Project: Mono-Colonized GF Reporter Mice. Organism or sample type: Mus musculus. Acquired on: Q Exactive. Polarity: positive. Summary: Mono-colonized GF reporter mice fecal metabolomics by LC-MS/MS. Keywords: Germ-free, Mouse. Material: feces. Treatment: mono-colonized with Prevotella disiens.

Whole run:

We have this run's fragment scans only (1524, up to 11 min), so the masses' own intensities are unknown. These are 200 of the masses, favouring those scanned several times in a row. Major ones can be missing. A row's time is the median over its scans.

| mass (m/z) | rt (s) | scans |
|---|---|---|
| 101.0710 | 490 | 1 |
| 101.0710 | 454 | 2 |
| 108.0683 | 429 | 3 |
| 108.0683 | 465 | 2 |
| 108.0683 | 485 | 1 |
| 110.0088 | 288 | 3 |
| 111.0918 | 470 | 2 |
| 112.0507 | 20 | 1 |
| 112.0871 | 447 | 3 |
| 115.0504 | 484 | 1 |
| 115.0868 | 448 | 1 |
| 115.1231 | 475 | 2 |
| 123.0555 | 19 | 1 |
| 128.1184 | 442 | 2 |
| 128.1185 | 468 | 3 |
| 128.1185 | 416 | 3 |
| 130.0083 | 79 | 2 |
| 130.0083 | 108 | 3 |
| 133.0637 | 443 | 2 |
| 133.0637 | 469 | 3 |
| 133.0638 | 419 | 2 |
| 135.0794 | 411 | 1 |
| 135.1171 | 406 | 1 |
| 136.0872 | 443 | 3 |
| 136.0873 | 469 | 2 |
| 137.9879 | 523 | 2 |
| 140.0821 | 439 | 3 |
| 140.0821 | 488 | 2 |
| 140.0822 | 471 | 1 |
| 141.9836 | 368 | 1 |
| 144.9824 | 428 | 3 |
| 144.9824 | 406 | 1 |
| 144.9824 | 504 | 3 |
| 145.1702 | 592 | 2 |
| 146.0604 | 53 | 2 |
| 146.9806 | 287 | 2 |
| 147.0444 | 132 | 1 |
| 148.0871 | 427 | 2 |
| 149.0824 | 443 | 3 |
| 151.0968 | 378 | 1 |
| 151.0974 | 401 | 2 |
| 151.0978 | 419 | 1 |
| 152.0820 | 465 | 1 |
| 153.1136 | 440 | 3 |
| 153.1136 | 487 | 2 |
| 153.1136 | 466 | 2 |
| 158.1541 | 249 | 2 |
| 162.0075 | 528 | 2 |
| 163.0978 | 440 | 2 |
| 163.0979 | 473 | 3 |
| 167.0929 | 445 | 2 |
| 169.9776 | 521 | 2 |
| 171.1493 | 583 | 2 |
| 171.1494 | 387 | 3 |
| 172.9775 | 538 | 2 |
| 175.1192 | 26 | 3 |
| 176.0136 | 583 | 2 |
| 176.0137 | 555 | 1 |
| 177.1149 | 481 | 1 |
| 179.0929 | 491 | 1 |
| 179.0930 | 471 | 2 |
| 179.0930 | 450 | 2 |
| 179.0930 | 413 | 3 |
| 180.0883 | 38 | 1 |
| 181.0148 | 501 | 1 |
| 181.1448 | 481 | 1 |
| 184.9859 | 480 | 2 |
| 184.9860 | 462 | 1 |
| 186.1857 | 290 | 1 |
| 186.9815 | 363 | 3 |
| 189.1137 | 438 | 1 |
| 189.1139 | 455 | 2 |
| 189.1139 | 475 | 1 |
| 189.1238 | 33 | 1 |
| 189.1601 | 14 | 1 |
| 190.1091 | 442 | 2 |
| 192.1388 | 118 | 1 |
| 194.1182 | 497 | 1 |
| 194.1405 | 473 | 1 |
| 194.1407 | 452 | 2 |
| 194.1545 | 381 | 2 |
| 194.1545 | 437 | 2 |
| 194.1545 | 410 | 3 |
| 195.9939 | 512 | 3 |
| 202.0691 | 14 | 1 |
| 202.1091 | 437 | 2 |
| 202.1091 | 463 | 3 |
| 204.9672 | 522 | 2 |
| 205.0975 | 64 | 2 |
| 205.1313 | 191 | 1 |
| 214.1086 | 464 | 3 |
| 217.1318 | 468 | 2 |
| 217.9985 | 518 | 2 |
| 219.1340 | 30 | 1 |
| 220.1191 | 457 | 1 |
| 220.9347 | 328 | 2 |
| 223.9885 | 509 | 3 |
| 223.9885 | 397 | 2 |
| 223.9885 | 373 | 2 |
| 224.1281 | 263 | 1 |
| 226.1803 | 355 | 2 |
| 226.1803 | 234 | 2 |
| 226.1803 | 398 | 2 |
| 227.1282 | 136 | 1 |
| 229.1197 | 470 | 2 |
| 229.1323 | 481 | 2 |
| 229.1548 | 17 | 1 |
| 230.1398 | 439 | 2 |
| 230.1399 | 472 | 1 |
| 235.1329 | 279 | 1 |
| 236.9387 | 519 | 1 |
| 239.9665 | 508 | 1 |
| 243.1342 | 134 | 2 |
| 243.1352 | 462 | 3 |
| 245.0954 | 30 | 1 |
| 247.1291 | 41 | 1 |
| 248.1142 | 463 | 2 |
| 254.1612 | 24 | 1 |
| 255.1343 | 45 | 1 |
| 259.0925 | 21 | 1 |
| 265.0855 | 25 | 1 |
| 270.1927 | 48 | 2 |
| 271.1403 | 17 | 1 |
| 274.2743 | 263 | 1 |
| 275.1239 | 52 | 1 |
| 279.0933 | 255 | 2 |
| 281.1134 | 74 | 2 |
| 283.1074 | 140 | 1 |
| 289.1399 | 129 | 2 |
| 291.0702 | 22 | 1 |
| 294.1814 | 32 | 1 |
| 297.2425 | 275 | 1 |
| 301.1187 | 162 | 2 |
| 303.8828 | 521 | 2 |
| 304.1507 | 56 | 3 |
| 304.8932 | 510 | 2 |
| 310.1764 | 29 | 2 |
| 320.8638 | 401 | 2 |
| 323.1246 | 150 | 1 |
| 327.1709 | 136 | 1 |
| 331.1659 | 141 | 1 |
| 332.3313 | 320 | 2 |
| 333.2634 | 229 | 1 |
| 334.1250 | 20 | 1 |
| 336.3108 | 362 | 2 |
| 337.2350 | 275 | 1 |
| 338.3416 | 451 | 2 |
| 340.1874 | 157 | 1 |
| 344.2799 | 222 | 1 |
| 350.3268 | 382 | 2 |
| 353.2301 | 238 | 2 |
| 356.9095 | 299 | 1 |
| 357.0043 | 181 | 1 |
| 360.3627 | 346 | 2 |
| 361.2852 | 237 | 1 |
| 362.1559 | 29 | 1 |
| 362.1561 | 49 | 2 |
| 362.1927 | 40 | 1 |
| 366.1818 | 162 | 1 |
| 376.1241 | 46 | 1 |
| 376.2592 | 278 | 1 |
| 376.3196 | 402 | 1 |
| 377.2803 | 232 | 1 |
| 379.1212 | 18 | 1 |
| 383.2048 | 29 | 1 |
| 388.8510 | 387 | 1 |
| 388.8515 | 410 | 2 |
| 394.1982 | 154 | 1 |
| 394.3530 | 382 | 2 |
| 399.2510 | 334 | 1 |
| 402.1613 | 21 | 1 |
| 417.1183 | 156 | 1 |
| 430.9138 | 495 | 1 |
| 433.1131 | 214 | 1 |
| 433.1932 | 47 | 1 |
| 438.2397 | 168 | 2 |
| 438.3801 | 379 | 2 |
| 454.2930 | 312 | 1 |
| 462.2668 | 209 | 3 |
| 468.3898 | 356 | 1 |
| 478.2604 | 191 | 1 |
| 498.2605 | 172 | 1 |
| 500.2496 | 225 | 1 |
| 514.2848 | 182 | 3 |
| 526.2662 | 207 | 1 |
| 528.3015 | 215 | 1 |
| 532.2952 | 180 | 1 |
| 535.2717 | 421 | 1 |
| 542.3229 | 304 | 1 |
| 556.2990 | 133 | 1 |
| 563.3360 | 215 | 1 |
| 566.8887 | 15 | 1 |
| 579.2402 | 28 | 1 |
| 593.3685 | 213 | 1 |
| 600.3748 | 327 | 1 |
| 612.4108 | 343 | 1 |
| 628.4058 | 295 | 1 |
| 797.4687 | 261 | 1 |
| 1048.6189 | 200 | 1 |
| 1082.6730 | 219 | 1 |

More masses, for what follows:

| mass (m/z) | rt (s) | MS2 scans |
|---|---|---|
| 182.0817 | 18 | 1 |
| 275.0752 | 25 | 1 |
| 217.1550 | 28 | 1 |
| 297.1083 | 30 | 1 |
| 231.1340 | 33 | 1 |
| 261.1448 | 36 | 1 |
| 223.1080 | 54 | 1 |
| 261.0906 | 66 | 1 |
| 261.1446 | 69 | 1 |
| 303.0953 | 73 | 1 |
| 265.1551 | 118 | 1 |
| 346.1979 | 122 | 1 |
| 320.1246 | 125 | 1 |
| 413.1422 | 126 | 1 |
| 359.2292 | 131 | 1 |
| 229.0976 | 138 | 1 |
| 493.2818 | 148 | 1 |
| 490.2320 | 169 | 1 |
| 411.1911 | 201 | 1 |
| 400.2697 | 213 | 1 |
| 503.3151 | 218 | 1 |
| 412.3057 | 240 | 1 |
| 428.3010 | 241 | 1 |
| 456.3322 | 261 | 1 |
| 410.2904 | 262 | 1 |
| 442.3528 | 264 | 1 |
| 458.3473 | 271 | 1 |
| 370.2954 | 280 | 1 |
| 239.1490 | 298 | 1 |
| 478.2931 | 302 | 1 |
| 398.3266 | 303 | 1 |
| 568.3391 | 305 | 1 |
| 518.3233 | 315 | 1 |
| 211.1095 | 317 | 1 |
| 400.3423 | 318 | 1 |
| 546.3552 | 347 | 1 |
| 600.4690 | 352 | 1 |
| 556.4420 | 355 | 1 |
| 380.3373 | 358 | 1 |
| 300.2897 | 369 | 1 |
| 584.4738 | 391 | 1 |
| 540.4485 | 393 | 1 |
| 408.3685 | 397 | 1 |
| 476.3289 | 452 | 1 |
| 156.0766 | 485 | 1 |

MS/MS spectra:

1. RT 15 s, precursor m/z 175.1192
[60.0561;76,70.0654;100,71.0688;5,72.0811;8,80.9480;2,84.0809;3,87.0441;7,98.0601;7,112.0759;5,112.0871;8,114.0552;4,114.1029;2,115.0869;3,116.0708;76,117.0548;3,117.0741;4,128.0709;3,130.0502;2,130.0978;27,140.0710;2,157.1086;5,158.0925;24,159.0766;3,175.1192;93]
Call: Level 2: Arginine | C6H14N4O2 | [M+H]+ | OC(=O)C(N)CCCNC(=N)N.
Assigned peaks:
175.1192: C6H15N4O2+ precursor
158.0925: C6H12N3O2+ (loss of NH3)
157.1086: C6H13N4O+ (loss of H2O)
130.0978: C5H12N3O+ (loss of CH3NO)
116.0708: C5H10NO2+ from *CCCC(N)C(=O)O
115.0869: C5H11N2O+ (loss of CH4N2O)
114.1029: C5H12N3+ (loss of CH3NO2)
112.0871: C5H10N3+ (loss of CH5NO2)
72.0811: C4H10N+ (loss of C2H5N3O2)
70.0654: C4H8N+ (loss of C2H7N3O2)

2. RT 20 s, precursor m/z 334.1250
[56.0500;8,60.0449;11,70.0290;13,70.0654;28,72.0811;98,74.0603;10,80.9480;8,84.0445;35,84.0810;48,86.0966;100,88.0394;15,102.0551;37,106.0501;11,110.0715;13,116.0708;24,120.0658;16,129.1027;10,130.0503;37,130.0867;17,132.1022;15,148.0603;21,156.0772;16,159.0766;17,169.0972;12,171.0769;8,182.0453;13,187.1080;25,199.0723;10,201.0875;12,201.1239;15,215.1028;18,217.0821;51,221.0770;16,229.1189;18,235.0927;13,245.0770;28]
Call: [M+H]+ of C12H19N3O8; a weak lead is Asp-Ala-Glu, CC(NC(=O)C(N)CC(=O)O)C(=O)NC(CCC(=O)O)C(=O)O or something close to it. Confidence 0.51.
Assigned peaks:
245.0770: C9H13N2O6+ (loss of C3H7NO2)
235.0927: C8H15N2O6+ (loss of C4H5NO2)
229.1189: C10H17N2O4+ (loss of C2H3NO4)
221.0770: C7H13N2O6+ (loss of C5H7NO2)
217.0821: C8H13N2O5+ (loss of C4H7NO3)
215.1028: C9H15N2O4+ (loss of C3H5NO4)
201.1239: C9H17N2O3+ (loss of C3H3NO5)
201.0875: C8H13N2O4+ (loss of C4H7NO4)
199.0723: C8H11N2O4+ (loss of C4H9NO4)
187.1080: C8H15N2O3+ (loss of C4H5NO5)
182.0453: C8H8NO4+ (loss of C4H12N2O4)
171.0769: C7H11N2O3+ (loss of C5H9NO5)
169.0972: C8H13N2O2+ (loss of C4H7NO6)
159.0766: C6H11N2O3+ (loss of C6H9NO5)
156.0772: C6H10N3O2+ (loss of C6H10O6)
148.0603: C5H10NO4+ (loss of C7H10N2O4)
132.1022: C6H14NO2+
130.0867: C6H12NO2+
130.0503: C5H8NO3+
129.1027: C6H13N2O+
120.0658: C4H10NO3+
116.0708: C5H10NO2+
110.0715: C5H8N3+
106.0501: C3H8NO3+
102.0551: C4H8NO2+
88.0394: C3H6NO2+
86.0966: C5H12N+
84.0810: C5H10N+
84.0445: C4H6NO+
74.0603: C3H8NO+
72.0811: C4H10N+
70.0654: C4H8N+
70.0290: C3H4NO+
60.0449: C2H6NO+
56.0500: C3H6N+

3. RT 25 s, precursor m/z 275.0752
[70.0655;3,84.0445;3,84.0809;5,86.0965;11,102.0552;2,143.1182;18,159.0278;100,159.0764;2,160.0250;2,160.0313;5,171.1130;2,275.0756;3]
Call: Likely Deoxyinosine, O=c1[nH]cnc2c1ncn2C1CC(O)C(CO)O1 (C10H12N4O4, [M+Na]+). Confidence 0.75. Class: Purine nucleosides.
Assigned peaks:
275.0756: C10H12N4NaO4+ precursor
159.0278: C5H4N4NaO+ (loss of C5H8O3)
84.0809: C5H10N+ (loss of C5H2N3NaO4)
Chance of each structure for C10H12N4O4 [M+Na]+:
Deoxyinosine, O=c1[nH]cnc2c1ncn2C1CC(O)C(CO)O1 0.75
none of these 0.25

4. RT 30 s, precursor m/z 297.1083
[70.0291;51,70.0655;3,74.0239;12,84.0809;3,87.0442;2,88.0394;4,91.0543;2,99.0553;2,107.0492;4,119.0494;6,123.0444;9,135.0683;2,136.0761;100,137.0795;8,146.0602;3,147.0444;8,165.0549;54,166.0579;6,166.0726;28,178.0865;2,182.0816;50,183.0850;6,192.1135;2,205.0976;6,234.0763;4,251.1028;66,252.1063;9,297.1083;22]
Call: [M+H]+ of C13H16N2O6; best candidate, uncertain: NC(CC(=O)NC(Cc1ccc(O)cc1)C(=O)O)C(=O)O. Confidence 0.62.
Assigned peaks:
297.1083: C13H17N2O6+ precursor
251.1028: C12H15N2O4+ (loss of CH2O2)
234.0763: C12H12NO4+ (loss of CH5NO2)
205.0976: C11H13N2O2+ (loss of C2H4O4)
182.0816: C9H12NO3+ (loss of C4H5NO3)
165.0549: C9H9O3+ (loss of C4H8N2O3)
147.0444: C9H7O2+ (loss of C4H10N2O4)
136.0761: C8H10NO+ (loss of C5H7NO5)
123.0444: C7H7O2+ (loss of C6H10N2O4)
119.0494: C8H7O+ (loss of C5H10N2O5)
88.0394: C3H6NO2+
74.0239: C2H4NO2+
70.0291: C3H4NO+
Chance of each structure for C13H16N2O6 [M+H]+:
NC(CC(=O)NC(Cc1ccc(O)cc1)C(=O)O)C(=O)O 0.62
Aspartyltyrosine, NC(CC(=O)O)C(=O)NC(Cc1ccc(O)cc1)C(=O)O 0.09
none of these 0.29

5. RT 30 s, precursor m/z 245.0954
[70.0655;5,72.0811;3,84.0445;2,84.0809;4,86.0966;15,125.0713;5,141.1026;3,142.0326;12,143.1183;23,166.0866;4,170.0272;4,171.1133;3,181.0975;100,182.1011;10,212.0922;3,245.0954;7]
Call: [M+H]+ of C10H16N2O3S; a weak lead is Cyclo(L-Pro-OMet), C[S+]([O-])CCC1NC(=O)C2CCCN2C1=O or something close to it. Confidence 0.60.
Assigned peaks:
245.0954: C10H17N2O3S+ precursor
181.0975: C9H13N2O2+ (loss of CH4OS)
170.0272: C7H8NO2S+ (loss of C3H9NO)
143.1183: C7H15N2O+ (loss of C3H2O2S)
142.0326: C6H8NOS+ (loss of C4H9NO2)
125.0713: C6H9N2O+ (loss of C4H8O2S)
86.0966: C5H12N+ (loss of C5H5NO3S)
84.0809: C5H10N+ (loss of C5H7NO3S)
70.0655: C4H8N+ (loss of C6H9NO3S)

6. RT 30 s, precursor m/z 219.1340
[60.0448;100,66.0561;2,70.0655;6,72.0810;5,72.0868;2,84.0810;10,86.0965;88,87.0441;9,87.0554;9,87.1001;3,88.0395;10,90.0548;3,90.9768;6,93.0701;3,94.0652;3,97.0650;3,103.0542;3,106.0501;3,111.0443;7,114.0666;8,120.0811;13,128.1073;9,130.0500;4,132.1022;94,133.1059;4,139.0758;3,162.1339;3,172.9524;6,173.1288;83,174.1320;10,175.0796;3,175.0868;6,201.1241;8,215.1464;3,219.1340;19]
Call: [M+H]+, C9H18N2O4, CC(C)CC(NC(=O)C(N)CO)C(=O)O, Serylleucine [level 2] Ambiguous: Ser-Ile (CCC(C)C(NC(=O)C(N)CO)C(=O)O) fits too.
Assigned peaks:
219.1340: C9H19N2O4+ precursor
201.1241: C9H17N2O3+ (loss of H2O)
173.1288: C8H17N2O2+ (loss of CH2O2)
132.1022: C6H14NO2+ (loss of C3H5NO2)
128.1073: C7H14NO+ (loss of C2H5NO3)
90.0548: C3H8NO2+ (loss of C6H11NO2)
87.0554: C3H7N2O+ (loss of C6H12O3)
86.0965: C5H12N+ (loss of C4H7NO4)
72.0810: C4H10N+ (loss of C5H9NO4)
70.0655: C4H8N+ (loss of C5H11NO4)
60.0448: C2H6NO+ (loss of C7H13NO3)

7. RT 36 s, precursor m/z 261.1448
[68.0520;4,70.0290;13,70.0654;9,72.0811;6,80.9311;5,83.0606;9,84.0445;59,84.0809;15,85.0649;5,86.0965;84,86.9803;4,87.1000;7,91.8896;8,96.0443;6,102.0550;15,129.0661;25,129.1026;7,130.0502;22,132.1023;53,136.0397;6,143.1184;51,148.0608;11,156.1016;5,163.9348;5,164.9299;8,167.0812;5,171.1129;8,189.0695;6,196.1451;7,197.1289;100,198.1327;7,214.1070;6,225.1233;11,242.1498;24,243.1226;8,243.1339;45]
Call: [M+H]+ of C11H20N2O5; a weak lead is Glu-Leu, CC(C)CC(NC(=O)C(N)CCC(=O)O)C(=O)O or something close to it. Confidence 0.52.
Assigned peaks:
243.1339: C11H19N2O4+ (loss of H2O)
225.1233: C11H17N2O3+ (loss of 2 H2O)
214.1070: C10H16NO4+ (loss of CH5NO)
197.1289: C10H17N2O2+ (loss of CH2O2 + H2O)
171.1129: C8H15N2O2+ (loss of C3H6O3)
167.0812: C8H11N2O2+
156.1016: C8H14NO2+ (loss of C3H7NO3)
148.0608: C5H10NO4+ (loss of C6H11NO)
143.1184: C7H15N2O+ (loss of C4H6O4)
136.0397: C7H6NO2+
132.1023: C6H14NO2+ (loss of C5H7NO3)
130.0502: C5H8NO3+ (loss of C6H13NO2)
129.1026: C6H13N2O+ (loss of C5H8O4)
129.0661: C5H9N2O2+ (loss of C6H12O3)
102.0550: C4H8NO2+ (loss of C7H13NO3)
96.0443: C5H6NO+ (loss of C6H15NO4)
86.0965: C5H12N+ (loss of C6H9NO5)
85.0649: C5H9O+ (loss of C6H12N2O4)
84.0809: C5H10N+ (loss of C6H11NO5)
84.0445: C4H6NO+ (loss of C7H15NO4)
83.0606: C4H7N2+ (loss of C7H14O5)
72.0811: C4H10N+ (loss of C7H11NO5)
70.0654: C4H8N+ (loss of C7H13NO5)
70.0290: C3H4NO+ (loss of C8H17NO4)

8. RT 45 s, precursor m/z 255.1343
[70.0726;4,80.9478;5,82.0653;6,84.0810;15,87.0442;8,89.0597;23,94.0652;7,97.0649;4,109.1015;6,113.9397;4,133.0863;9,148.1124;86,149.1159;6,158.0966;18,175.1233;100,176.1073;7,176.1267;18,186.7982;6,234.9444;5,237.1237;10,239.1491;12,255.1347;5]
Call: [M+H]+ of C12H18N2O4; best candidate, uncertain: pyrraline, NC(CCCCn1c(C=O)ccc1CO)C(=O)O. Confidence 0.67. Class: Carboxylic acids and derivatives.
Assigned peaks:
255.1347: C12H19N2O4+ precursor
237.1237: C12H17N2O3+ (loss of H2O)
176.1073: C11H14NO+ (loss of CH5NO3)
175.1233: C11H15N2+ (loss of CH4O4)
158.0966: C11H12N+
148.1124: C10H14N+ (loss of C2H5NO4)
133.0863: C6H13O3+ (loss of C6H6N2O)
109.1015: C8H13+ (loss of C4H6N2O4)
97.0649: C6H9O+ (loss of C6H10N2O3)
94.0652: C6H8N+ (loss of C6H11NO4)
89.0597: C4H9O2+ (loss of C8H10N2O2)
87.0442: C4H7O2+ (loss of C8H12N2O2)
84.0810: C5H10N+ (loss of C7H9NO4)
82.0653: C5H8N+ (loss of C7H11NO4)
Chance of each structure for C12H18N2O4 [M+H]+:
pyrraline, NC(CCCCn1c(C=O)ccc1CO)C(=O)O 0.67
NC(CCCCc1cc(CO)[nH]c1C=O)C(=O)O 0.04
none of these 0.29

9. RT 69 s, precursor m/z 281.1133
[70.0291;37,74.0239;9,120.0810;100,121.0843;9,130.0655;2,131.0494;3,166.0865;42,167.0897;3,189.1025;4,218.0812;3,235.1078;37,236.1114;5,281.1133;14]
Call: [M+H]+ of C13H16N2O5; best candidate, uncertain: beta-aspartyl-phenylalanine, NC(CC(=O)NC(Cc1ccccc1)C(=O)O)C(=O)O. Confidence 0.62.
Assigned peaks:
281.1133: C13H17N2O5+ precursor
235.1078: C12H15N2O3+ (loss of CH2O2)
189.1025: C11H13N2O+ (loss of C2H4O4)
166.0865: C9H12NO2+ (loss of C4H5NO3)
120.0810: C8H10N+ (loss of C5H7NO5)
74.0239: C2H4NO2+
70.0291: C3H4NO+
Chance of each structure for C13H16N2O5 [M+H]+:
beta-aspartyl-phenylalanine, NC(CC(=O)NC(Cc1ccccc1)C(=O)O)C(=O)O 0.62
Asp-Phe, NC(CC(=O)O)C(=O)NC(Cc1ccccc1)C(=O)O 0.05
none of these 0.33

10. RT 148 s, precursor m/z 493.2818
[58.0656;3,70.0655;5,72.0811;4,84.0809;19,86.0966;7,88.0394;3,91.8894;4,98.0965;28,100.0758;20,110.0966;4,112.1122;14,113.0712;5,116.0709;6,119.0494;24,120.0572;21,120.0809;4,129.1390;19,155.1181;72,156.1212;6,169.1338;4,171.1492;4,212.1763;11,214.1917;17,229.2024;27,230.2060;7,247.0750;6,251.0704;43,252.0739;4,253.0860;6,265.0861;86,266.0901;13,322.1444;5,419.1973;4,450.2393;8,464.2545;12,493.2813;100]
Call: [M+H]+ of C28H36N4O4; a weak lead is O=C1C2c3cc(ccc3OC2c2ccc(O)cc2)C2CC(O)=NCCCN1CCCCNCCCN2 or something close to it. Confidence 0.52.
Assigned peaks:
493.2813: C28H37N4O4+ precursor
464.2545: C27H34N3O4+ (loss of CH3N)
450.2393: C26H32N3O4+ (loss of C2H5N)
419.1973: C25H27N2O4+ (loss of C3H10N2)
322.1444: C20H20NO3+ (loss of C8H17N3O)
265.0861: C17H13O3+
253.0860: C16H13O3+
251.0704: C16H11O3+
247.0750: C17H11O2+
229.2024: C11H25N4O+
214.1917: C11H24N3O+
212.1763: C11H22N3O+
171.1492: C9H19N2O+
169.1338: C9H17N2O+
155.1181: C8H15N2O+
129.1390: C7H17N2+
120.0809: C8H10N+
120.0572: C8H8O+•
119.0494: C8H7O+
116.0709: C5H10NO2+
113.0712: C5H9N2O+
112.1122: C7H14N+
110.0966: C7H12N+
100.0758: C5H10NO+
98.0965: C6H12N+
86.0966: C5H12N+
84.0809: C5H10N+
72.0811: C4H10N+
70.0655: C4H8N+
Chance of each structure for C28H36N4O4 [M+H]+:
O=C1C2c3cc(ccc3OC2c2ccc(O)cc2)C2CC(O)=NCCCN1CCCCNCCCN2 0.37
O=C1CC2NCCCCNCCCN(CCCN1)C(=O)C1c3cc2ccc3OC1c1ccc(O)cc1 0.08
O=C1CC2NCCCNCCCCN(CCCN1)C(=O)C=Cc1ccc(O)c(c1)Oc1ccc2cc1 0.08
O=C1CC2NCCCNCCCCN(CCCN1)C(=O)C1c3c(cccc32)OC1c1ccc(O)cc1 0.06
none of these 0.41

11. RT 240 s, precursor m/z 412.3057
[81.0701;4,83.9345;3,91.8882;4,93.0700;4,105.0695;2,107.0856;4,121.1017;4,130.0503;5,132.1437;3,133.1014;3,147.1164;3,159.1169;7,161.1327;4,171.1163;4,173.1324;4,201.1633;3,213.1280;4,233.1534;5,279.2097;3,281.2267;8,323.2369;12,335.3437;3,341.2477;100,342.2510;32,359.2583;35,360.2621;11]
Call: [M+NH4]+ of C23H38O5; best candidate, uncertain: Norcholic acid, CC(CC(=O)O)C1CCC2C3C(O)CC4CC(O)CCC4(C)C3CC(O)C12C. Confidence 0.52. Class: Steroids and steroid derivatives.
Assigned peaks:
359.2583: C23H35O3+ (loss of 2 H2O + NH3)
341.2477: C23H33O2+
323.2369: C23H31O+
281.2267: C21H29+
213.1280: C15H17O+
161.1327: C12H17+
159.1169: C12H15+
Chance of each structure for C23H38O5 [M+NH4]+:
Norcholic acid, CC(CC(=O)O)C1CCC2C3C(O)CC4CC(O)CCC4(C)C3CC(O)C12C 0.52
CC(CCC(=O)O)C1CCC2C1C(O)CC1C2C(O)CC2CC(O)CCC21C 0.08
CC(CCC(=O)O)C1CCC2C3C(O)CC4CC(O)CCC4C3CC(O)C12C 0.05
Noravicholic acid, CC(CC(=O)O)C1C(O)CC2C3C(O)CC4CC(O)CCC4(C)C3CCC21C 0.04
CC(CCC(=O)O)C1C(O)CC2C1CCC1C2C(O)CC2CC(O)CCC21C 0.04
none of these 0.27

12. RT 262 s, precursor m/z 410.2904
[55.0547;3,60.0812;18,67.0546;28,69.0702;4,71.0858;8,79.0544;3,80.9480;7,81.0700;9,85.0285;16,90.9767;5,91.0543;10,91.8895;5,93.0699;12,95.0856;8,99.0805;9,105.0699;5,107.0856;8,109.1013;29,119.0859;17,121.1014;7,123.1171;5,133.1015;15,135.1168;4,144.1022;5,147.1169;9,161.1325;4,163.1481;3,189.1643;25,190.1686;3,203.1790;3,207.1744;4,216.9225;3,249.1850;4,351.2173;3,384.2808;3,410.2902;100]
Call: acylcarnitine; CAR 16:3;O; C23H39NO5; [M+H]+.
Assigned peaks:
410.2902: C23H40NO5+ precursor
351.2173: C20H31O5+ (loss of C3H9N)
249.1850: C16H25O2+ (loss of C7H15NO3)
207.1744: C14H23O+
203.1790: C15H23+
189.1643: C14H21+
163.1481: C12H19+
161.1325: C12H17+
147.1169: C11H15+
144.1022: C7H14NO2+
135.1168: C10H15+
133.1015: C10H13+
123.1171: C9H15+
121.1014: C9H13+
119.0859: C9H11+
109.1013: C8H13+
107.0856: C8H11+
105.0699: C8H9+
99.0805: C6H11O+
95.0856: C7H11+
93.0699: C7H9+
91.0543: C7H7+
85.0285: C4H5O2+
81.0700: C6H9+
79.0544: C6H7+
71.0858: C5H11+
69.0702: C5H9+
67.0546: C5H7+
60.0812: C3H10N+
55.0547: C4H7+

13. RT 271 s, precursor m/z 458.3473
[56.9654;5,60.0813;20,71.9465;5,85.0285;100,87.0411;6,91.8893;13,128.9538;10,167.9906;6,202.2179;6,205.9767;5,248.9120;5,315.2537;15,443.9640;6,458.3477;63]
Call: [M+H]+ of CAR 18:1;O2, C25H47NO6 (rule-based lipid annotation). Only the carbons, unsaturation and extra oxygens of the chain are known.
Assigned peaks:
458.3477: C25H48NO6+ precursor
315.2537: C18H35O4+ (loss of C7H13NO2)
85.0285: C4H5O2+
60.0813: C3H10N+

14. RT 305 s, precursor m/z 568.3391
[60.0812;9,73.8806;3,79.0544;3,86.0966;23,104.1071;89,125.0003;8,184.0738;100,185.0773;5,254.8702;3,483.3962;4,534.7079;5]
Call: Lipid: LPC 22:6 (C30H50NO7P, [M+H]+).
Assigned peaks:
184.0738: C5H15NO4P+
125.0003: C2H6O4P+
104.1071: C5H14NO+
86.0966: C5H12N+
60.0812: C3H10N+

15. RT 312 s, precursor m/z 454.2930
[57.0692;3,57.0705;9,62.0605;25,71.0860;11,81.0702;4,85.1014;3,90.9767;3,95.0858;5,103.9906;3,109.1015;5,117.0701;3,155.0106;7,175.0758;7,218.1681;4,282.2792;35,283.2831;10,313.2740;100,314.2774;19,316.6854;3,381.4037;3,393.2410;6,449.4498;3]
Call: Fragments are those of a lysophosphatidylethanolamine. Mass fits LPE 16:0, C21H44NO7P, as [M+H]+.
Assigned peaks:
393.2410: C19H38O6P+ (loss of C2H7NO)
313.2740: C19H37O3+ (loss of C2H8NO4P)
282.2792: C18H36NO+ (loss of C3H9O6P)
175.0758: C11H11O2+
155.0106: C3H8O5P+
109.1015: C8H13+
95.0858: C7H11+
81.0702: C6H9+
71.0860: C5H11+
62.0605: C2H8NO+
57.0705: C4H9+

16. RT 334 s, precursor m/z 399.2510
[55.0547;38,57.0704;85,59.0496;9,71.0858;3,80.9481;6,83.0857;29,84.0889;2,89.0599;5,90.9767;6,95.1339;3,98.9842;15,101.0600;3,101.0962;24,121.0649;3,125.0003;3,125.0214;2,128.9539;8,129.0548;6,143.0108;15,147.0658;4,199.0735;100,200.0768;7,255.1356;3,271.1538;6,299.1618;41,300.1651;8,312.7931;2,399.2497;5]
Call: [M+H]+ of C18H39O7P: Tri(butoxyethyl)phosphate, CCCCOCCOP(=O)(OCCOCCCC)OCCOCCCC. Confidence 0.95. Class: Organic phosphoric acids and derivatives.
Assigned peaks:
399.2497: C18H40O7P+ precursor
299.1618: C12H28O6P+ from *OP(=O)(OCCOCCCC)OCCOCCCC
199.0735: C6H16O5P+
143.0108: C2H8O5P+
129.0548: C6H9O3+
101.0962: C6H13O+ from *CCOCCCC
98.9842: H4O4P+
89.0599: C4H9O2+
83.0857: C6H11+
59.0496: C3H7O+
57.0704: C4H9+ from *CCCC
55.0547: C4H7+
Chance of each structure for C18H39O7P [M+H]+:
Tri(butoxyethyl)phosphate, CCCCOCCOP(=O)(OCCOCCCC)OCCOCCCC 0.95
none of these 0.05

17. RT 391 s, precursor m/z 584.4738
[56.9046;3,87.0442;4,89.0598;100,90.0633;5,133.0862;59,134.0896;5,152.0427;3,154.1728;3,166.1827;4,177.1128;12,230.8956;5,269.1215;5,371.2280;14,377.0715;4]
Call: [M+NH4]+ of C30H62O9; a weak lead is CCCCCCCCCCCCCCOCCOCCOCCOCCOCCOCCOCCOCCO or something close to it. Confidence 0.59. Class: Organooxygen compounds.
Assigned peaks:
371.2280: C16H35O9+
177.1128: C8H17O4+
133.0862: C6H13O3+
89.0598: C4H9O2+
87.0442: C4H7O2+

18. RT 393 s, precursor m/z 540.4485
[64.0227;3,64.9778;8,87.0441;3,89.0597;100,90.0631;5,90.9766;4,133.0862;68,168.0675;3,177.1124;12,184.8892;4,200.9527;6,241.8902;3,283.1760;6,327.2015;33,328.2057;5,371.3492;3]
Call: [M+NH4]+ of C28H58O8; a weak lead is CCCCCCCCCCCCCCOCCOCCOCCOCCOCCOCCOCCO or something close to it. Confidence 0.59. Class: Organooxygen compounds.
Assigned peaks:
327.2015: C14H31O8+
283.1760: C12H27O7+

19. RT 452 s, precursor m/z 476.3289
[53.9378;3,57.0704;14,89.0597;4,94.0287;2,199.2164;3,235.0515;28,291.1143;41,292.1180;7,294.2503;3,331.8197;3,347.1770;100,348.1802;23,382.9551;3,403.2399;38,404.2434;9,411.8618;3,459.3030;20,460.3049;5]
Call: [M+NH4]+ of C28H43O3P; best candidate, uncertain: bis(2,4-ditert-butylphenyl) hydrogen phosphite, CC(C)(C)c1ccc(OP(O)Oc2ccc(C(C)(C)C)cc2C(C)(C)C)c(C(C)(C)C)c1. Confidence 0.59. Class: Benzene and substituted derivatives.
Assigned peaks:
459.3030: C28H44O3P+ (loss of NH3)
403.2399: C24H36O3P+ (loss of C4H11N)
347.1770: C20H28O3P+ (loss of C8H19N)
291.1143: C16H20O3P+ (loss of C12H27N)
235.0515: C12H12O3P+
57.0704: C4H9+
Chance of each structure for C28H43O3P [M+NH4]+:
bis(2,4-ditert-butylphenyl) hydrogen phosphite, CC(C)(C)c1ccc(OP(O)Oc2ccc(C(C)(C)C)cc2C(C)(C)C)c(C(C)(C)C)c1 0.59
none of these 0.41

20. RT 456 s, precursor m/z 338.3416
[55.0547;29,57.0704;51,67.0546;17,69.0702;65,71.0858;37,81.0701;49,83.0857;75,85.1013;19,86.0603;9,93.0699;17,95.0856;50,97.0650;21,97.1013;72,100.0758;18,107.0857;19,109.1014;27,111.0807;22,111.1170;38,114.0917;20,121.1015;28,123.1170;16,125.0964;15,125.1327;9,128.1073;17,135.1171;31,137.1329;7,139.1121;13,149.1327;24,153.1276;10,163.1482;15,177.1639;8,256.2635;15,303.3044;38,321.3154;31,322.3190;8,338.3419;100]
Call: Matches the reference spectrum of FA 22:1 amide: C22H43NO, ion [M+H]+.
Assigned peaks:
338.3419: C22H44NO+ precursor
321.3154: C22H41O+ (loss of NH3)
303.3044: C22H39+ (loss of H2O + NH3)
177.1639: C13H21+
163.1482: C12H19+
149.1327: C11H17+
139.1121: C9H15O+ (loss of C13H29N)
137.1329: C10H17+
135.1171: C10H15+
128.1073: C7H14NO+
125.1327: C9H17+
125.0964: C8H13O+
123.1170: C9H15+
121.1015: C9H13+
114.0917: C6H12NO+
111.1170: C8H15+
111.0807: C7H11O+
109.1014: C8H13+
107.0857: C8H11+
100.0758: C5H10NO+
97.1013: C7H13+
97.0650: C6H9O+
95.0856: C7H11+
93.0699: C7H9+
86.0603: C4H8NO+
85.1013: C6H13+
83.0857: C6H11+
81.0701: C6H9+
71.0858: C5H11+
69.0702: C5H9+
67.0546: C5H7+
57.0704: C4H9+
55.0547: C4H7+

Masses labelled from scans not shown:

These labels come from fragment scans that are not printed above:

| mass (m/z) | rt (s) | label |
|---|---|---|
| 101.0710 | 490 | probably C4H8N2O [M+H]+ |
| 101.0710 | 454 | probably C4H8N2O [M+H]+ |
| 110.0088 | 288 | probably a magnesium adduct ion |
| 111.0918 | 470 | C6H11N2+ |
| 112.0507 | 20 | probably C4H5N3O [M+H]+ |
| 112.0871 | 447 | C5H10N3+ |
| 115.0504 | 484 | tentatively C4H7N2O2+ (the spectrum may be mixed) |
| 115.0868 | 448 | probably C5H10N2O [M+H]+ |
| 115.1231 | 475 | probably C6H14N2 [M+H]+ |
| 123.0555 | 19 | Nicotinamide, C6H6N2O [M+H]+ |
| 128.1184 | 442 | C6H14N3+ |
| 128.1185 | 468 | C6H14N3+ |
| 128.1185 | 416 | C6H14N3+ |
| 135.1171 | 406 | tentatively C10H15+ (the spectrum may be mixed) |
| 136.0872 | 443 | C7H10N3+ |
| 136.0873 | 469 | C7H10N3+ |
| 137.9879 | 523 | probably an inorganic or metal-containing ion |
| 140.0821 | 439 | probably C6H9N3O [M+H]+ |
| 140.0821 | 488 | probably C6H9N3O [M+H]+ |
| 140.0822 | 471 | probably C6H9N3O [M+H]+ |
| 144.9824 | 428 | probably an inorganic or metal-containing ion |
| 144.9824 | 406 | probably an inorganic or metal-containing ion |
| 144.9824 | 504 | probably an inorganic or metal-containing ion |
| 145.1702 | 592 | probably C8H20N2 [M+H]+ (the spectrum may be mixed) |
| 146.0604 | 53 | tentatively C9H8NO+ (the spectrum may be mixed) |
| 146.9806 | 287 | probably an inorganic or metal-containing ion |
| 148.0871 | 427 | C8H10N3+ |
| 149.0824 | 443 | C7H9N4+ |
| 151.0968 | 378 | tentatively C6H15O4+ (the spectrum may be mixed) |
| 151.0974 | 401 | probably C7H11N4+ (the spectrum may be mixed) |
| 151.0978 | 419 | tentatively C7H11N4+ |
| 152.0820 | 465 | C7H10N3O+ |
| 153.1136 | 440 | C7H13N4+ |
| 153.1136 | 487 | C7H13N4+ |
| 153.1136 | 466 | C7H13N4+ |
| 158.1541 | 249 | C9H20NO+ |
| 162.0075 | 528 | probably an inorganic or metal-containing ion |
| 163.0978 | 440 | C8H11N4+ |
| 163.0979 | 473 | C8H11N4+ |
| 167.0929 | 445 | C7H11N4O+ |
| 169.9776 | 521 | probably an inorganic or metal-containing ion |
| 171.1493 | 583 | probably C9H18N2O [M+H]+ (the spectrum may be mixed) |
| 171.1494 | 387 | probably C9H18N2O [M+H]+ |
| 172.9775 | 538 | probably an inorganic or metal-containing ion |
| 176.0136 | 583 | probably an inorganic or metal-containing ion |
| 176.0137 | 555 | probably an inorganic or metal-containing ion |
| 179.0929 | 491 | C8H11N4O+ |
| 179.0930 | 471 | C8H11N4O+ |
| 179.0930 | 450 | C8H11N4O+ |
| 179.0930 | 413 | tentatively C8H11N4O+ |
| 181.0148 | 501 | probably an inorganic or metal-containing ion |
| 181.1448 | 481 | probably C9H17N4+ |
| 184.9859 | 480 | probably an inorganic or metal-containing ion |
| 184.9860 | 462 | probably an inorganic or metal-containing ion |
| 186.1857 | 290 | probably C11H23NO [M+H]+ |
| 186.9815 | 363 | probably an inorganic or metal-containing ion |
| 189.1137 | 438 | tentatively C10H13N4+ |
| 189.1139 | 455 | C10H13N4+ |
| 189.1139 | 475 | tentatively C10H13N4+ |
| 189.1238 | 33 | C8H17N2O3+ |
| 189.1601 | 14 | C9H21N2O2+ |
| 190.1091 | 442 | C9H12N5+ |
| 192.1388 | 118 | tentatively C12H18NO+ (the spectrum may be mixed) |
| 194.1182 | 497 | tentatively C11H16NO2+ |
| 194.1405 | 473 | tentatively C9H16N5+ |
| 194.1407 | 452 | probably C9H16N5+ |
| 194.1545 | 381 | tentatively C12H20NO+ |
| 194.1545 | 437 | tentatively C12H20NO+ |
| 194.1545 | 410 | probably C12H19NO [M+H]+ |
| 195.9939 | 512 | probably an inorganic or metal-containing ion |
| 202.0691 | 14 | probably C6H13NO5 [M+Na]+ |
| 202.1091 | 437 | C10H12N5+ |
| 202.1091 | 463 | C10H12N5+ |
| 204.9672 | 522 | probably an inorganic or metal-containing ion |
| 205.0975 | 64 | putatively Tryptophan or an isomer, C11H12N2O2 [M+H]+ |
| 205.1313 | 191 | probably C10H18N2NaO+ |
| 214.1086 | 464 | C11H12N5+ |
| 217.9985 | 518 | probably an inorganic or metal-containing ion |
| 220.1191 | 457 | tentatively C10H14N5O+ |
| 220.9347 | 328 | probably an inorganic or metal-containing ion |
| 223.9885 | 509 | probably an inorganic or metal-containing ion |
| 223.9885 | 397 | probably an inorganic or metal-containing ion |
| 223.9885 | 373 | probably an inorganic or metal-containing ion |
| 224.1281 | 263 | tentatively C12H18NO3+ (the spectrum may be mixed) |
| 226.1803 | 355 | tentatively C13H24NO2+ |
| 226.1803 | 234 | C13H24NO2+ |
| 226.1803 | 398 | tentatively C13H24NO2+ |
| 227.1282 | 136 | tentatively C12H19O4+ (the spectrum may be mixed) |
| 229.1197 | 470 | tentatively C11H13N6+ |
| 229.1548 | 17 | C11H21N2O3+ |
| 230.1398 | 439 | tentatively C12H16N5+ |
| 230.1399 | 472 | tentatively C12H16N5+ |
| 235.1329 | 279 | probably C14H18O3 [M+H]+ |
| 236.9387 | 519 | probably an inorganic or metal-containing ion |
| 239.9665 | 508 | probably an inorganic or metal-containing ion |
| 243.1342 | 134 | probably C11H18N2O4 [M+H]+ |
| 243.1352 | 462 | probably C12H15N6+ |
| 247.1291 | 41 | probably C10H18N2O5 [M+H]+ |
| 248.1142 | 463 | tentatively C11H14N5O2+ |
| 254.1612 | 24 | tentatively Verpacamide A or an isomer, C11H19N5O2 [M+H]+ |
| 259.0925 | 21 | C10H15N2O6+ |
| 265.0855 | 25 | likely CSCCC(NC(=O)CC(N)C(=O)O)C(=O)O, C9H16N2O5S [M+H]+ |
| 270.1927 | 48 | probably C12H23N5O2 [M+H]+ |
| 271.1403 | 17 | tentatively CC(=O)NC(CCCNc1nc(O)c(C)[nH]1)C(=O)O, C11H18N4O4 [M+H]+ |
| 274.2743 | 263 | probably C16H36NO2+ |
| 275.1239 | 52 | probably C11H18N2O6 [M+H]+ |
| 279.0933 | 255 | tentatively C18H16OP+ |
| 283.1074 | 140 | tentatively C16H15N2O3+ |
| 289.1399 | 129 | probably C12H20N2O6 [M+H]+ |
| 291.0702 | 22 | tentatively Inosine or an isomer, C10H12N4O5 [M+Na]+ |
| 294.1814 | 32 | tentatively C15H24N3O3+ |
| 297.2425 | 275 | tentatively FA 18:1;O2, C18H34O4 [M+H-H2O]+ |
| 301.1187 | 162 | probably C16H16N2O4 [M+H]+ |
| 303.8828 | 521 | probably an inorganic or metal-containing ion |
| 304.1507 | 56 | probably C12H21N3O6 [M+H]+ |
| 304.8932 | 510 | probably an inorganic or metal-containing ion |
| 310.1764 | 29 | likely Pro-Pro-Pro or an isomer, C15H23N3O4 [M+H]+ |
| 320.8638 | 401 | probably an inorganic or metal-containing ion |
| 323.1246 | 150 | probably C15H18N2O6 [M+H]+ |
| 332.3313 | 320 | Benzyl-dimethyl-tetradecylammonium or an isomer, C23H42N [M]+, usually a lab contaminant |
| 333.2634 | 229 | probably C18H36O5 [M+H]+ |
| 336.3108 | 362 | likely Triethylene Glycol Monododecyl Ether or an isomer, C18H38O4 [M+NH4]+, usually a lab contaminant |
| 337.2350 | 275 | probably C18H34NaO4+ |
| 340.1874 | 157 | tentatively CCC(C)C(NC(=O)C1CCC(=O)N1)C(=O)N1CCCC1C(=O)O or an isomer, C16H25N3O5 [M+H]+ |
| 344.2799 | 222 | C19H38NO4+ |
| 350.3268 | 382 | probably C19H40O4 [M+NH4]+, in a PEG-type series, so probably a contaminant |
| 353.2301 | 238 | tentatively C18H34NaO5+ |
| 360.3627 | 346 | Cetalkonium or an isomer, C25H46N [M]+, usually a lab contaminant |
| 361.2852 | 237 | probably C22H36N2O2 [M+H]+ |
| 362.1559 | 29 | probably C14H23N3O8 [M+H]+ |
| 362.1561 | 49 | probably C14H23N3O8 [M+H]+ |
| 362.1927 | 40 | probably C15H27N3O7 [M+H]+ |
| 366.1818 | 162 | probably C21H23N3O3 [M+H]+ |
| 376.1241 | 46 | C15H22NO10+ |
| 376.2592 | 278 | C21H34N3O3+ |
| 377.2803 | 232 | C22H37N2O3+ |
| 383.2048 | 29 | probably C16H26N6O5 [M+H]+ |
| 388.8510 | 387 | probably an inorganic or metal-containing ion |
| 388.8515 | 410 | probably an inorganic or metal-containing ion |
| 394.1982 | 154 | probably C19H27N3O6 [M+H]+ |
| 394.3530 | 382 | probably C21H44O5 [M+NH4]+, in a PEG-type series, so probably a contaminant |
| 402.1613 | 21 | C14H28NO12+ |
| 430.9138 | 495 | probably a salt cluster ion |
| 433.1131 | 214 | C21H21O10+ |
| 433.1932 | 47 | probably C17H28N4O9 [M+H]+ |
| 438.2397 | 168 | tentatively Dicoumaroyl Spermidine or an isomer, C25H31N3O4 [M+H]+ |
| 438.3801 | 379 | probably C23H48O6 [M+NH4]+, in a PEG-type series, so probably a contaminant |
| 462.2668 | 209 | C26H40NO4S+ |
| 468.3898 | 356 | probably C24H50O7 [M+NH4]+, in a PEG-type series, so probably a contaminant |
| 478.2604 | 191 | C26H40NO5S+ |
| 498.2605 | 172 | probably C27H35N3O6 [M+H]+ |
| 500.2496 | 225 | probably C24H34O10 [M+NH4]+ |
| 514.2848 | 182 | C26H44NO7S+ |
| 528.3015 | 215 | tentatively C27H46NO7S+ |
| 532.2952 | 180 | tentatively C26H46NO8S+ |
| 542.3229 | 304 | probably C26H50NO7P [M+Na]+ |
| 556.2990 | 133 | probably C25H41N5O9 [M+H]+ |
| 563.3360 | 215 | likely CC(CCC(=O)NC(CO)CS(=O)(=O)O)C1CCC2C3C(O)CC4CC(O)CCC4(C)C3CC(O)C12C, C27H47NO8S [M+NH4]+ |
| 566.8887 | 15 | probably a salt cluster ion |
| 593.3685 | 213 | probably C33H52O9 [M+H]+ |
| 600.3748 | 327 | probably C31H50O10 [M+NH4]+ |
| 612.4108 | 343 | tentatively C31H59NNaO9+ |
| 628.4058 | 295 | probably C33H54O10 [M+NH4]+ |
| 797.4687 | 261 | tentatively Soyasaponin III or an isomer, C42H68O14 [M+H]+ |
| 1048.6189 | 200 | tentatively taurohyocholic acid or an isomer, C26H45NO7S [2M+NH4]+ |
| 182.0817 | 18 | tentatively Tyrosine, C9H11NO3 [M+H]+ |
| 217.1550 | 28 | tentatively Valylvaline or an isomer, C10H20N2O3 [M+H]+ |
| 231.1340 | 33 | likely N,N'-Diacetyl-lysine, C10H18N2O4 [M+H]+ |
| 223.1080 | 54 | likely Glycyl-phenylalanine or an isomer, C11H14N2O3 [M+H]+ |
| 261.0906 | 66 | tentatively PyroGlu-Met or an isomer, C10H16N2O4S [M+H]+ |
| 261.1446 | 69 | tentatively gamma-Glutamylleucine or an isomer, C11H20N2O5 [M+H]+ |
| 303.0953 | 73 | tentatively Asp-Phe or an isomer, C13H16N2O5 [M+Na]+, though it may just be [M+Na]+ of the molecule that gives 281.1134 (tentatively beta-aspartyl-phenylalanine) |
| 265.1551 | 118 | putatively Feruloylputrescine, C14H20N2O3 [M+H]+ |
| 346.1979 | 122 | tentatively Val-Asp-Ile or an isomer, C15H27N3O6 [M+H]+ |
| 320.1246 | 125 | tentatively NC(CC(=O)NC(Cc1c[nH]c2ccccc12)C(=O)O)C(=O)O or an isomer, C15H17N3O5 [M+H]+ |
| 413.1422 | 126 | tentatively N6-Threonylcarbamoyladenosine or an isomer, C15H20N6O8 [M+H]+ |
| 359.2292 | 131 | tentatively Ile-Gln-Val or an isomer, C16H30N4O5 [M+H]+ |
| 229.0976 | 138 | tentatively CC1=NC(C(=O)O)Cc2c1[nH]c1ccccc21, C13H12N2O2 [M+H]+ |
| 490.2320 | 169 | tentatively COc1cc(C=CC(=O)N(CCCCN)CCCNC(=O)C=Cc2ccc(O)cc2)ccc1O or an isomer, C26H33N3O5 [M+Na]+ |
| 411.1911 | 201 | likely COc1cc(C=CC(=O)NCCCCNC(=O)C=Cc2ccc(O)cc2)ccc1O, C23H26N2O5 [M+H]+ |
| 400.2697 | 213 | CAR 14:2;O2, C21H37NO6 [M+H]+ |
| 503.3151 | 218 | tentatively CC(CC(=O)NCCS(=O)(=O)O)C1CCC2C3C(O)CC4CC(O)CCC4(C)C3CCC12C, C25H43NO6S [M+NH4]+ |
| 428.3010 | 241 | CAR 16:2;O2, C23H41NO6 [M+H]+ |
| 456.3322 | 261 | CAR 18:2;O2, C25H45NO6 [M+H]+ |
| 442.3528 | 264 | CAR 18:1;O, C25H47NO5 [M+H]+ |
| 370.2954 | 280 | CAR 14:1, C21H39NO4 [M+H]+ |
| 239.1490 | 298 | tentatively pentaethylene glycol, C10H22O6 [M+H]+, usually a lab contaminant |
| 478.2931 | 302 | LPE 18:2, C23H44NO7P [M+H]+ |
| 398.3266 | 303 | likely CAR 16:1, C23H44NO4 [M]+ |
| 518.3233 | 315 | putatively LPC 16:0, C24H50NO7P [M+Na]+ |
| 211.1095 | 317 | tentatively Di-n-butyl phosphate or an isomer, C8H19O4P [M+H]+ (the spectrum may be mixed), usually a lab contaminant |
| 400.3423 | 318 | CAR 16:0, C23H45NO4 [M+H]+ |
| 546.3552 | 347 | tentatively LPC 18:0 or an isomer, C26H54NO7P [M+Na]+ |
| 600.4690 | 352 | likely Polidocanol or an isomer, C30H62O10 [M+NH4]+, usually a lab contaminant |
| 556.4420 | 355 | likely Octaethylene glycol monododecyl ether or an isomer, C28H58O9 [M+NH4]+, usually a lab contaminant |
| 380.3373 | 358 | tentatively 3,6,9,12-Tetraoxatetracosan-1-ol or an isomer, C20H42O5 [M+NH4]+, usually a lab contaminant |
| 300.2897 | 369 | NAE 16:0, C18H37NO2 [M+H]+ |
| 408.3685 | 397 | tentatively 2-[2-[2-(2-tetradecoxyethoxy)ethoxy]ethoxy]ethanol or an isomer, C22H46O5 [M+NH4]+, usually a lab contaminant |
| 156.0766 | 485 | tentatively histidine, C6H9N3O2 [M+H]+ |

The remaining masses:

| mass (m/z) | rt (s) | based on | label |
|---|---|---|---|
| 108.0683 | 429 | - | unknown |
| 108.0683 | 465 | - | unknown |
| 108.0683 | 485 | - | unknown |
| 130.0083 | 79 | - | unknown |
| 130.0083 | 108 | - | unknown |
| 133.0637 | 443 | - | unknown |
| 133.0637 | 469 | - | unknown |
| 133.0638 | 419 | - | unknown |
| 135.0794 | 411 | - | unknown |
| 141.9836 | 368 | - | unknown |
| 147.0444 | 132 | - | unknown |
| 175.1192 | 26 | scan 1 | putatively Arginine, C6H14N4O2 [M+H]+ |
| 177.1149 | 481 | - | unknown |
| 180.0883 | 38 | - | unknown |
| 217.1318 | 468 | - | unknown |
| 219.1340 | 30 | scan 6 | putatively Serylleucine or an isomer, C9H18N2O4 [M+H]+ |
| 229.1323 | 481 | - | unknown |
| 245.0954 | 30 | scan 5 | tentatively Cyclo(L-Pro-OMet) or an isomer, C10H16N2O3S [M+H]+ |
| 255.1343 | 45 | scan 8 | tentatively pyrraline, C12H18N2O4 [M+H]+ |
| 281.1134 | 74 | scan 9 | tentatively beta-aspartyl-phenylalanine, C13H16N2O5 [M+H]+ |
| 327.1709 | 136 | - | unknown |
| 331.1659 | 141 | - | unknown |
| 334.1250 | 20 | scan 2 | tentatively Asp-Ala-Glu or an isomer, C12H19N3O8 [M+H]+ |
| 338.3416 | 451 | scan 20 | putatively FA 22:1 amide, C22H43NO [M+H]+, usually a lab contaminant |
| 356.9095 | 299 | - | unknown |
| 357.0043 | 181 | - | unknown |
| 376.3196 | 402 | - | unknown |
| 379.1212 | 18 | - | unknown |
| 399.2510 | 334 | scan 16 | Tri(butoxyethyl)phosphate, C18H39O7P [M+H]+, usually a lab contaminant |
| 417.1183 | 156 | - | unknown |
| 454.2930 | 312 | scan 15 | LPE 16:0, C21H44NO7P [M+H]+ |
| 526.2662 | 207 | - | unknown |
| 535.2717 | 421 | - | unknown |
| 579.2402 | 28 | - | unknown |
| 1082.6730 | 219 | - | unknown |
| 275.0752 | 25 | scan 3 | likely Deoxyinosine, C10H12N4O4 [M+Na]+ |
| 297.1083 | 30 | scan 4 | tentatively NC(CC(=O)NC(Cc1ccc(O)cc1)C(=O)O)C(=O)O, C13H16N2O6 [M+H]+ |
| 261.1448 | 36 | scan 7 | tentatively Glu-Leu or an isomer, C11H20N2O5 [M+H]+ |
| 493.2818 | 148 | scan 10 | tentatively O=C1C2c3cc(ccc3OC2c2ccc(O)cc2)C2CC(O)=NCCCN1CCCCNCCCN2 or an isomer, C28H36N4O4 [M+H]+ |
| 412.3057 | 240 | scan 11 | tentatively Norcholic acid, C23H38O5 [M+NH4]+ |
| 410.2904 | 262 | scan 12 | CAR 16:3;O, C23H39NO5 [M+H]+ |
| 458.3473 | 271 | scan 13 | CAR 18:1;O2, C25H47NO6 [M+H]+ |
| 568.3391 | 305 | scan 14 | LPC 22:6, C30H50NO7P [M+H]+ |
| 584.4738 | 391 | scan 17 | tentatively CCCCCCCCCCCCCCOCCOCCOCCOCCOCCOCCOCCOCCO or an isomer, C30H62O9 [M+NH4]+, usually a lab contaminant |
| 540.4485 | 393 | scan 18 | tentatively CCCCCCCCCCCCCCOCCOCCOCCOCCOCCOCCOCCO or an isomer, C28H58O8 [M+NH4]+, usually a lab contaminant |
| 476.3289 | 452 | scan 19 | tentatively bis(2,4-ditert-butylphenyl) hydrogen phosphite, C28H43O3P [M+NH4]+, usually a lab contaminant |

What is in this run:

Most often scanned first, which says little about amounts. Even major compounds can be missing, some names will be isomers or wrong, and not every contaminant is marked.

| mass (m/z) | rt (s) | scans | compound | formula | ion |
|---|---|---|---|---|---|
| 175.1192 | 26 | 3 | putatively Arginine | C6H14N4O2 | [M+H]+ |
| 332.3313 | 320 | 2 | Benzyl-dimethyl-tetradecylammonium or an isomer, usually a lab contaminant | C23H42N | [M]+ |
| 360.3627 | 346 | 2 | Cetalkonium or an isomer, usually a lab contaminant | C25H46N | [M]+ |
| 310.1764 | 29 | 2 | likely Pro-Pro-Pro or an isomer | C15H23N3O4 | [M+H]+ |
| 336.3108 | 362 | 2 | likely Triethylene Glycol Monododecyl Ether or an isomer, usually a lab contaminant | C18H38O4 | [M+NH4]+ |
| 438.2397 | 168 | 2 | tentatively Dicoumaroyl Spermidine or an isomer | C25H31N3O4 | [M+H]+ |
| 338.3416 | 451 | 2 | putatively FA 22:1 amide, usually a lab contaminant | C22H43NO | [M+H]+ |
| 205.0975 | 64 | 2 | putatively Tryptophan or an isomer | C11H12N2O2 | [M+H]+ |
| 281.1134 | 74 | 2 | tentatively beta-aspartyl-phenylalanine | C13H16N2O5 | [M+H]+ |
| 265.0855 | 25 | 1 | likely CSCCC(NC(=O)CC(N)C(=O)O)C(=O)O | C9H16N2O5S | [M+H]+ |
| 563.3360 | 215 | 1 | likely CC(CCC(=O)NC(CO)CS(=O)(=O)O)C1CCC2C3C(O)CC4CC(O)CCC4(C)C3CC(O)C12C | C27H47NO8S | [M+NH4]+ |
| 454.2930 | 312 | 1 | LPE 16:0 | C21H44NO7P | [M+H]+ |
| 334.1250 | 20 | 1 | tentatively Asp-Ala-Glu or an isomer | C12H19N3O8 | [M+H]+ |
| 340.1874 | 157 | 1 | tentatively CCC(C)C(NC(=O)C1CCC(=O)N1)C(=O)N1CCCC1C(=O)O or an isomer | C16H25N3O5 | [M+H]+ |
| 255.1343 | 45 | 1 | tentatively pyrraline | C12H18N2O4 | [M+H]+ |
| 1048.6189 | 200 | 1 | tentatively taurohyocholic acid or an isomer | C26H45NO7S | [2M+NH4]+ |
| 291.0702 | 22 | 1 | tentatively Inosine or an isomer | C10H12N4O5 | [M+Na]+ |
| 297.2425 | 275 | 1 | tentatively FA 18:1;O2 | C18H34O4 | [M+H-H2O]+ |
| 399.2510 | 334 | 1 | Tri(butoxyethyl)phosphate, usually a lab contaminant | C18H39O7P | [M+H]+ |
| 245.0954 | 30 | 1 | tentatively Cyclo(L-Pro-OMet) or an isomer | C10H16N2O3S | [M+H]+ |
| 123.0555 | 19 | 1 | Nicotinamide | C6H6N2O | [M+H]+ |
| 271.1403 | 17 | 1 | tentatively CC(=O)NC(CCCNc1nc(O)c(C)[nH]1)C(=O)O | C11H18N4O4 | [M+H]+ |
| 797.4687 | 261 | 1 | tentatively Soyasaponin III or an isomer | C42H68O14 | [M+H]+ |
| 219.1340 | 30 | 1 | putatively Serylleucine or an isomer | C9H18N2O4 | [M+H]+ |
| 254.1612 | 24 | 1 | tentatively Verpacamide A or an isomer | C11H19N5O2 | [M+H]+ |
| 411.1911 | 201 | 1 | likely COc1cc(C=CC(=O)NCCCCNC(=O)C=Cc2ccc(O)cc2)ccc1O | C23H26N2O5 | [M+H]+ |
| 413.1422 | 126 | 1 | tentatively N6-Threonylcarbamoyladenosine or an isomer | C15H20N6O8 | [M+H]+ |
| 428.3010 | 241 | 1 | CAR 16:2;O2 | C23H41NO6 | [M+H]+ |
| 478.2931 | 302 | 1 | LPE 18:2 | C23H44NO7P | [M+H]+ |
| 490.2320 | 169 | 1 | tentatively COc1cc(C=CC(=O)N(CCCCN)CCCNC(=O)C=Cc2ccc(O)cc2)ccc1O or an isomer | C26H33N3O5 | [M+Na]+ |
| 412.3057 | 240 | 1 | tentatively Norcholic acid | C23H38O5 | [M+NH4]+ |
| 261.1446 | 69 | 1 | tentatively gamma-Glutamylleucine or an isomer | C11H20N2O5 | [M+H]+ |
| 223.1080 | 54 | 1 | likely Glycyl-phenylalanine or an isomer | C11H14N2O3 | [M+H]+ |
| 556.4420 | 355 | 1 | likely Octaethylene glycol monododecyl ether or an isomer, usually a lab contaminant | C28H58O9 | [M+NH4]+ |
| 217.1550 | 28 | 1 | tentatively Valylvaline or an isomer | C10H20N2O3 | [M+H]+ |
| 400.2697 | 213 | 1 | CAR 14:2;O2 | C21H37NO6 | [M+H]+ |
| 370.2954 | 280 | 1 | CAR 14:1 | C21H39NO4 | [M+H]+ |
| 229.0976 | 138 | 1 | tentatively CC1=NC(C(=O)O)Cc2c1[nH]c1ccccc21 | C13H12N2O2 | [M+H]+ |
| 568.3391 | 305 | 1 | LPC 22:6 | C30H50NO7P | [M+H]+ |
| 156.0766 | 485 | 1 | tentatively histidine | C6H9N3O2 | [M+H]+ |
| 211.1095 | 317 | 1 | tentatively Di-n-butyl phosphate or an isomer (the spectrum may be mixed), usually a lab contaminant | C8H19O4P | [M+H]+ |
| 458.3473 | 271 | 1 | CAR 18:1;O2 | C25H47NO6 | [M+H]+ |
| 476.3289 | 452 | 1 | tentatively bis(2,4-ditert-butylphenyl) hydrogen phosphite, usually a lab contaminant | C28H43O3P | [M+NH4]+ |
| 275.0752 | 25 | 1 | likely Deoxyinosine | C10H12N4O4 | [M+Na]+ |
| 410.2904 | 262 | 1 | CAR 16:3;O | C23H39NO5 | [M+H]+ |
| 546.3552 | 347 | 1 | tentatively LPC 18:0 or an isomer | C26H54NO7P | [M+Na]+ |
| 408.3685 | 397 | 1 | tentatively 2-[2-[2-(2-tetradecoxyethoxy)ethoxy]ethoxy]ethanol or an isomer, usually a lab contaminant | C22H46O5 | [M+NH4]+ |
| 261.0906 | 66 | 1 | tentatively PyroGlu-Met or an isomer | C10H16N2O4S | [M+H]+ |
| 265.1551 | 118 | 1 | putatively Feruloylputrescine | C14H20N2O3 | [M+H]+ |
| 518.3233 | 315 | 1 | putatively LPC 16:0 | C24H50NO7P | [M+Na]+ |
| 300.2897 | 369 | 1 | NAE 16:0 | C18H37NO2 | [M+H]+ |
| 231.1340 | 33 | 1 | likely N,N'-Diacetyl-lysine | C10H18N2O4 | [M+H]+ |
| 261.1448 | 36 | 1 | tentatively Glu-Leu or an isomer | C11H20N2O5 | [M+H]+ |
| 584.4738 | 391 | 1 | tentatively CCCCCCCCCCCCCCOCCOCCOCCOCCOCCOCCOCCOCCO or an isomer, usually a lab contaminant | C30H62O9 | [M+NH4]+ |
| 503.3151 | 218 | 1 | tentatively CC(CC(=O)NCCS(=O)(=O)O)C1CCC2C3C(O)CC4CC(O)CCC4(C)C3CCC12C | C25H43NO6S | [M+NH4]+ |
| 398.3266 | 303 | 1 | likely CAR 16:1 | C23H44NO4 | [M]+ |
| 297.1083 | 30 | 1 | tentatively NC(CC(=O)NC(Cc1ccc(O)cc1)C(=O)O)C(=O)O | C13H16N2O6 | [M+H]+ |
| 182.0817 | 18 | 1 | tentatively Tyrosine | C9H11NO3 | [M+H]+ |
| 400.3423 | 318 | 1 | CAR 16:0 | C23H45NO4 | [M+H]+ |
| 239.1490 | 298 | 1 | tentatively pentaethylene glycol, usually a lab contaminant | C10H22O6 | [M+H]+ |
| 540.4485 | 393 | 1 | tentatively CCCCCCCCCCCCCCOCCOCCOCCOCCOCCOCCOCCO or an isomer, usually a lab contaminant | C28H58O8 | [M+NH4]+ |
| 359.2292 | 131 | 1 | tentatively Ile-Gln-Val or an isomer | C16H30N4O5 | [M+H]+ |
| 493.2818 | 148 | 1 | tentatively O=C1C2c3cc(ccc3OC2c2ccc(O)cc2)C2CC(O)=NCCCN1CCCCNCCCN2 or an isomer | C28H36N4O4 | [M+H]+ |
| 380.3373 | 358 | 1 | tentatively 3,6,9,12-Tetraoxatetracosan-1-ol or an isomer, usually a lab contaminant | C20H42O5 | [M+NH4]+ |
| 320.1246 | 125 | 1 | tentatively NC(CC(=O)NC(Cc1c[nH]c2ccccc12)C(=O)O)C(=O)O or an isomer | C15H17N3O5 | [M+H]+ |
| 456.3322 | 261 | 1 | CAR 18:2;O2 | C25H45NO6 | [M+H]+ |
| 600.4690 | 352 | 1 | likely Polidocanol or an isomer, usually a lab contaminant | C30H62O10 | [M+NH4]+ |
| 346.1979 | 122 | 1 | tentatively Val-Asp-Ile or an isomer | C15H27N3O6 | [M+H]+ |
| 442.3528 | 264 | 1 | CAR 18:1;O | C25H47NO5 | [M+H]+ |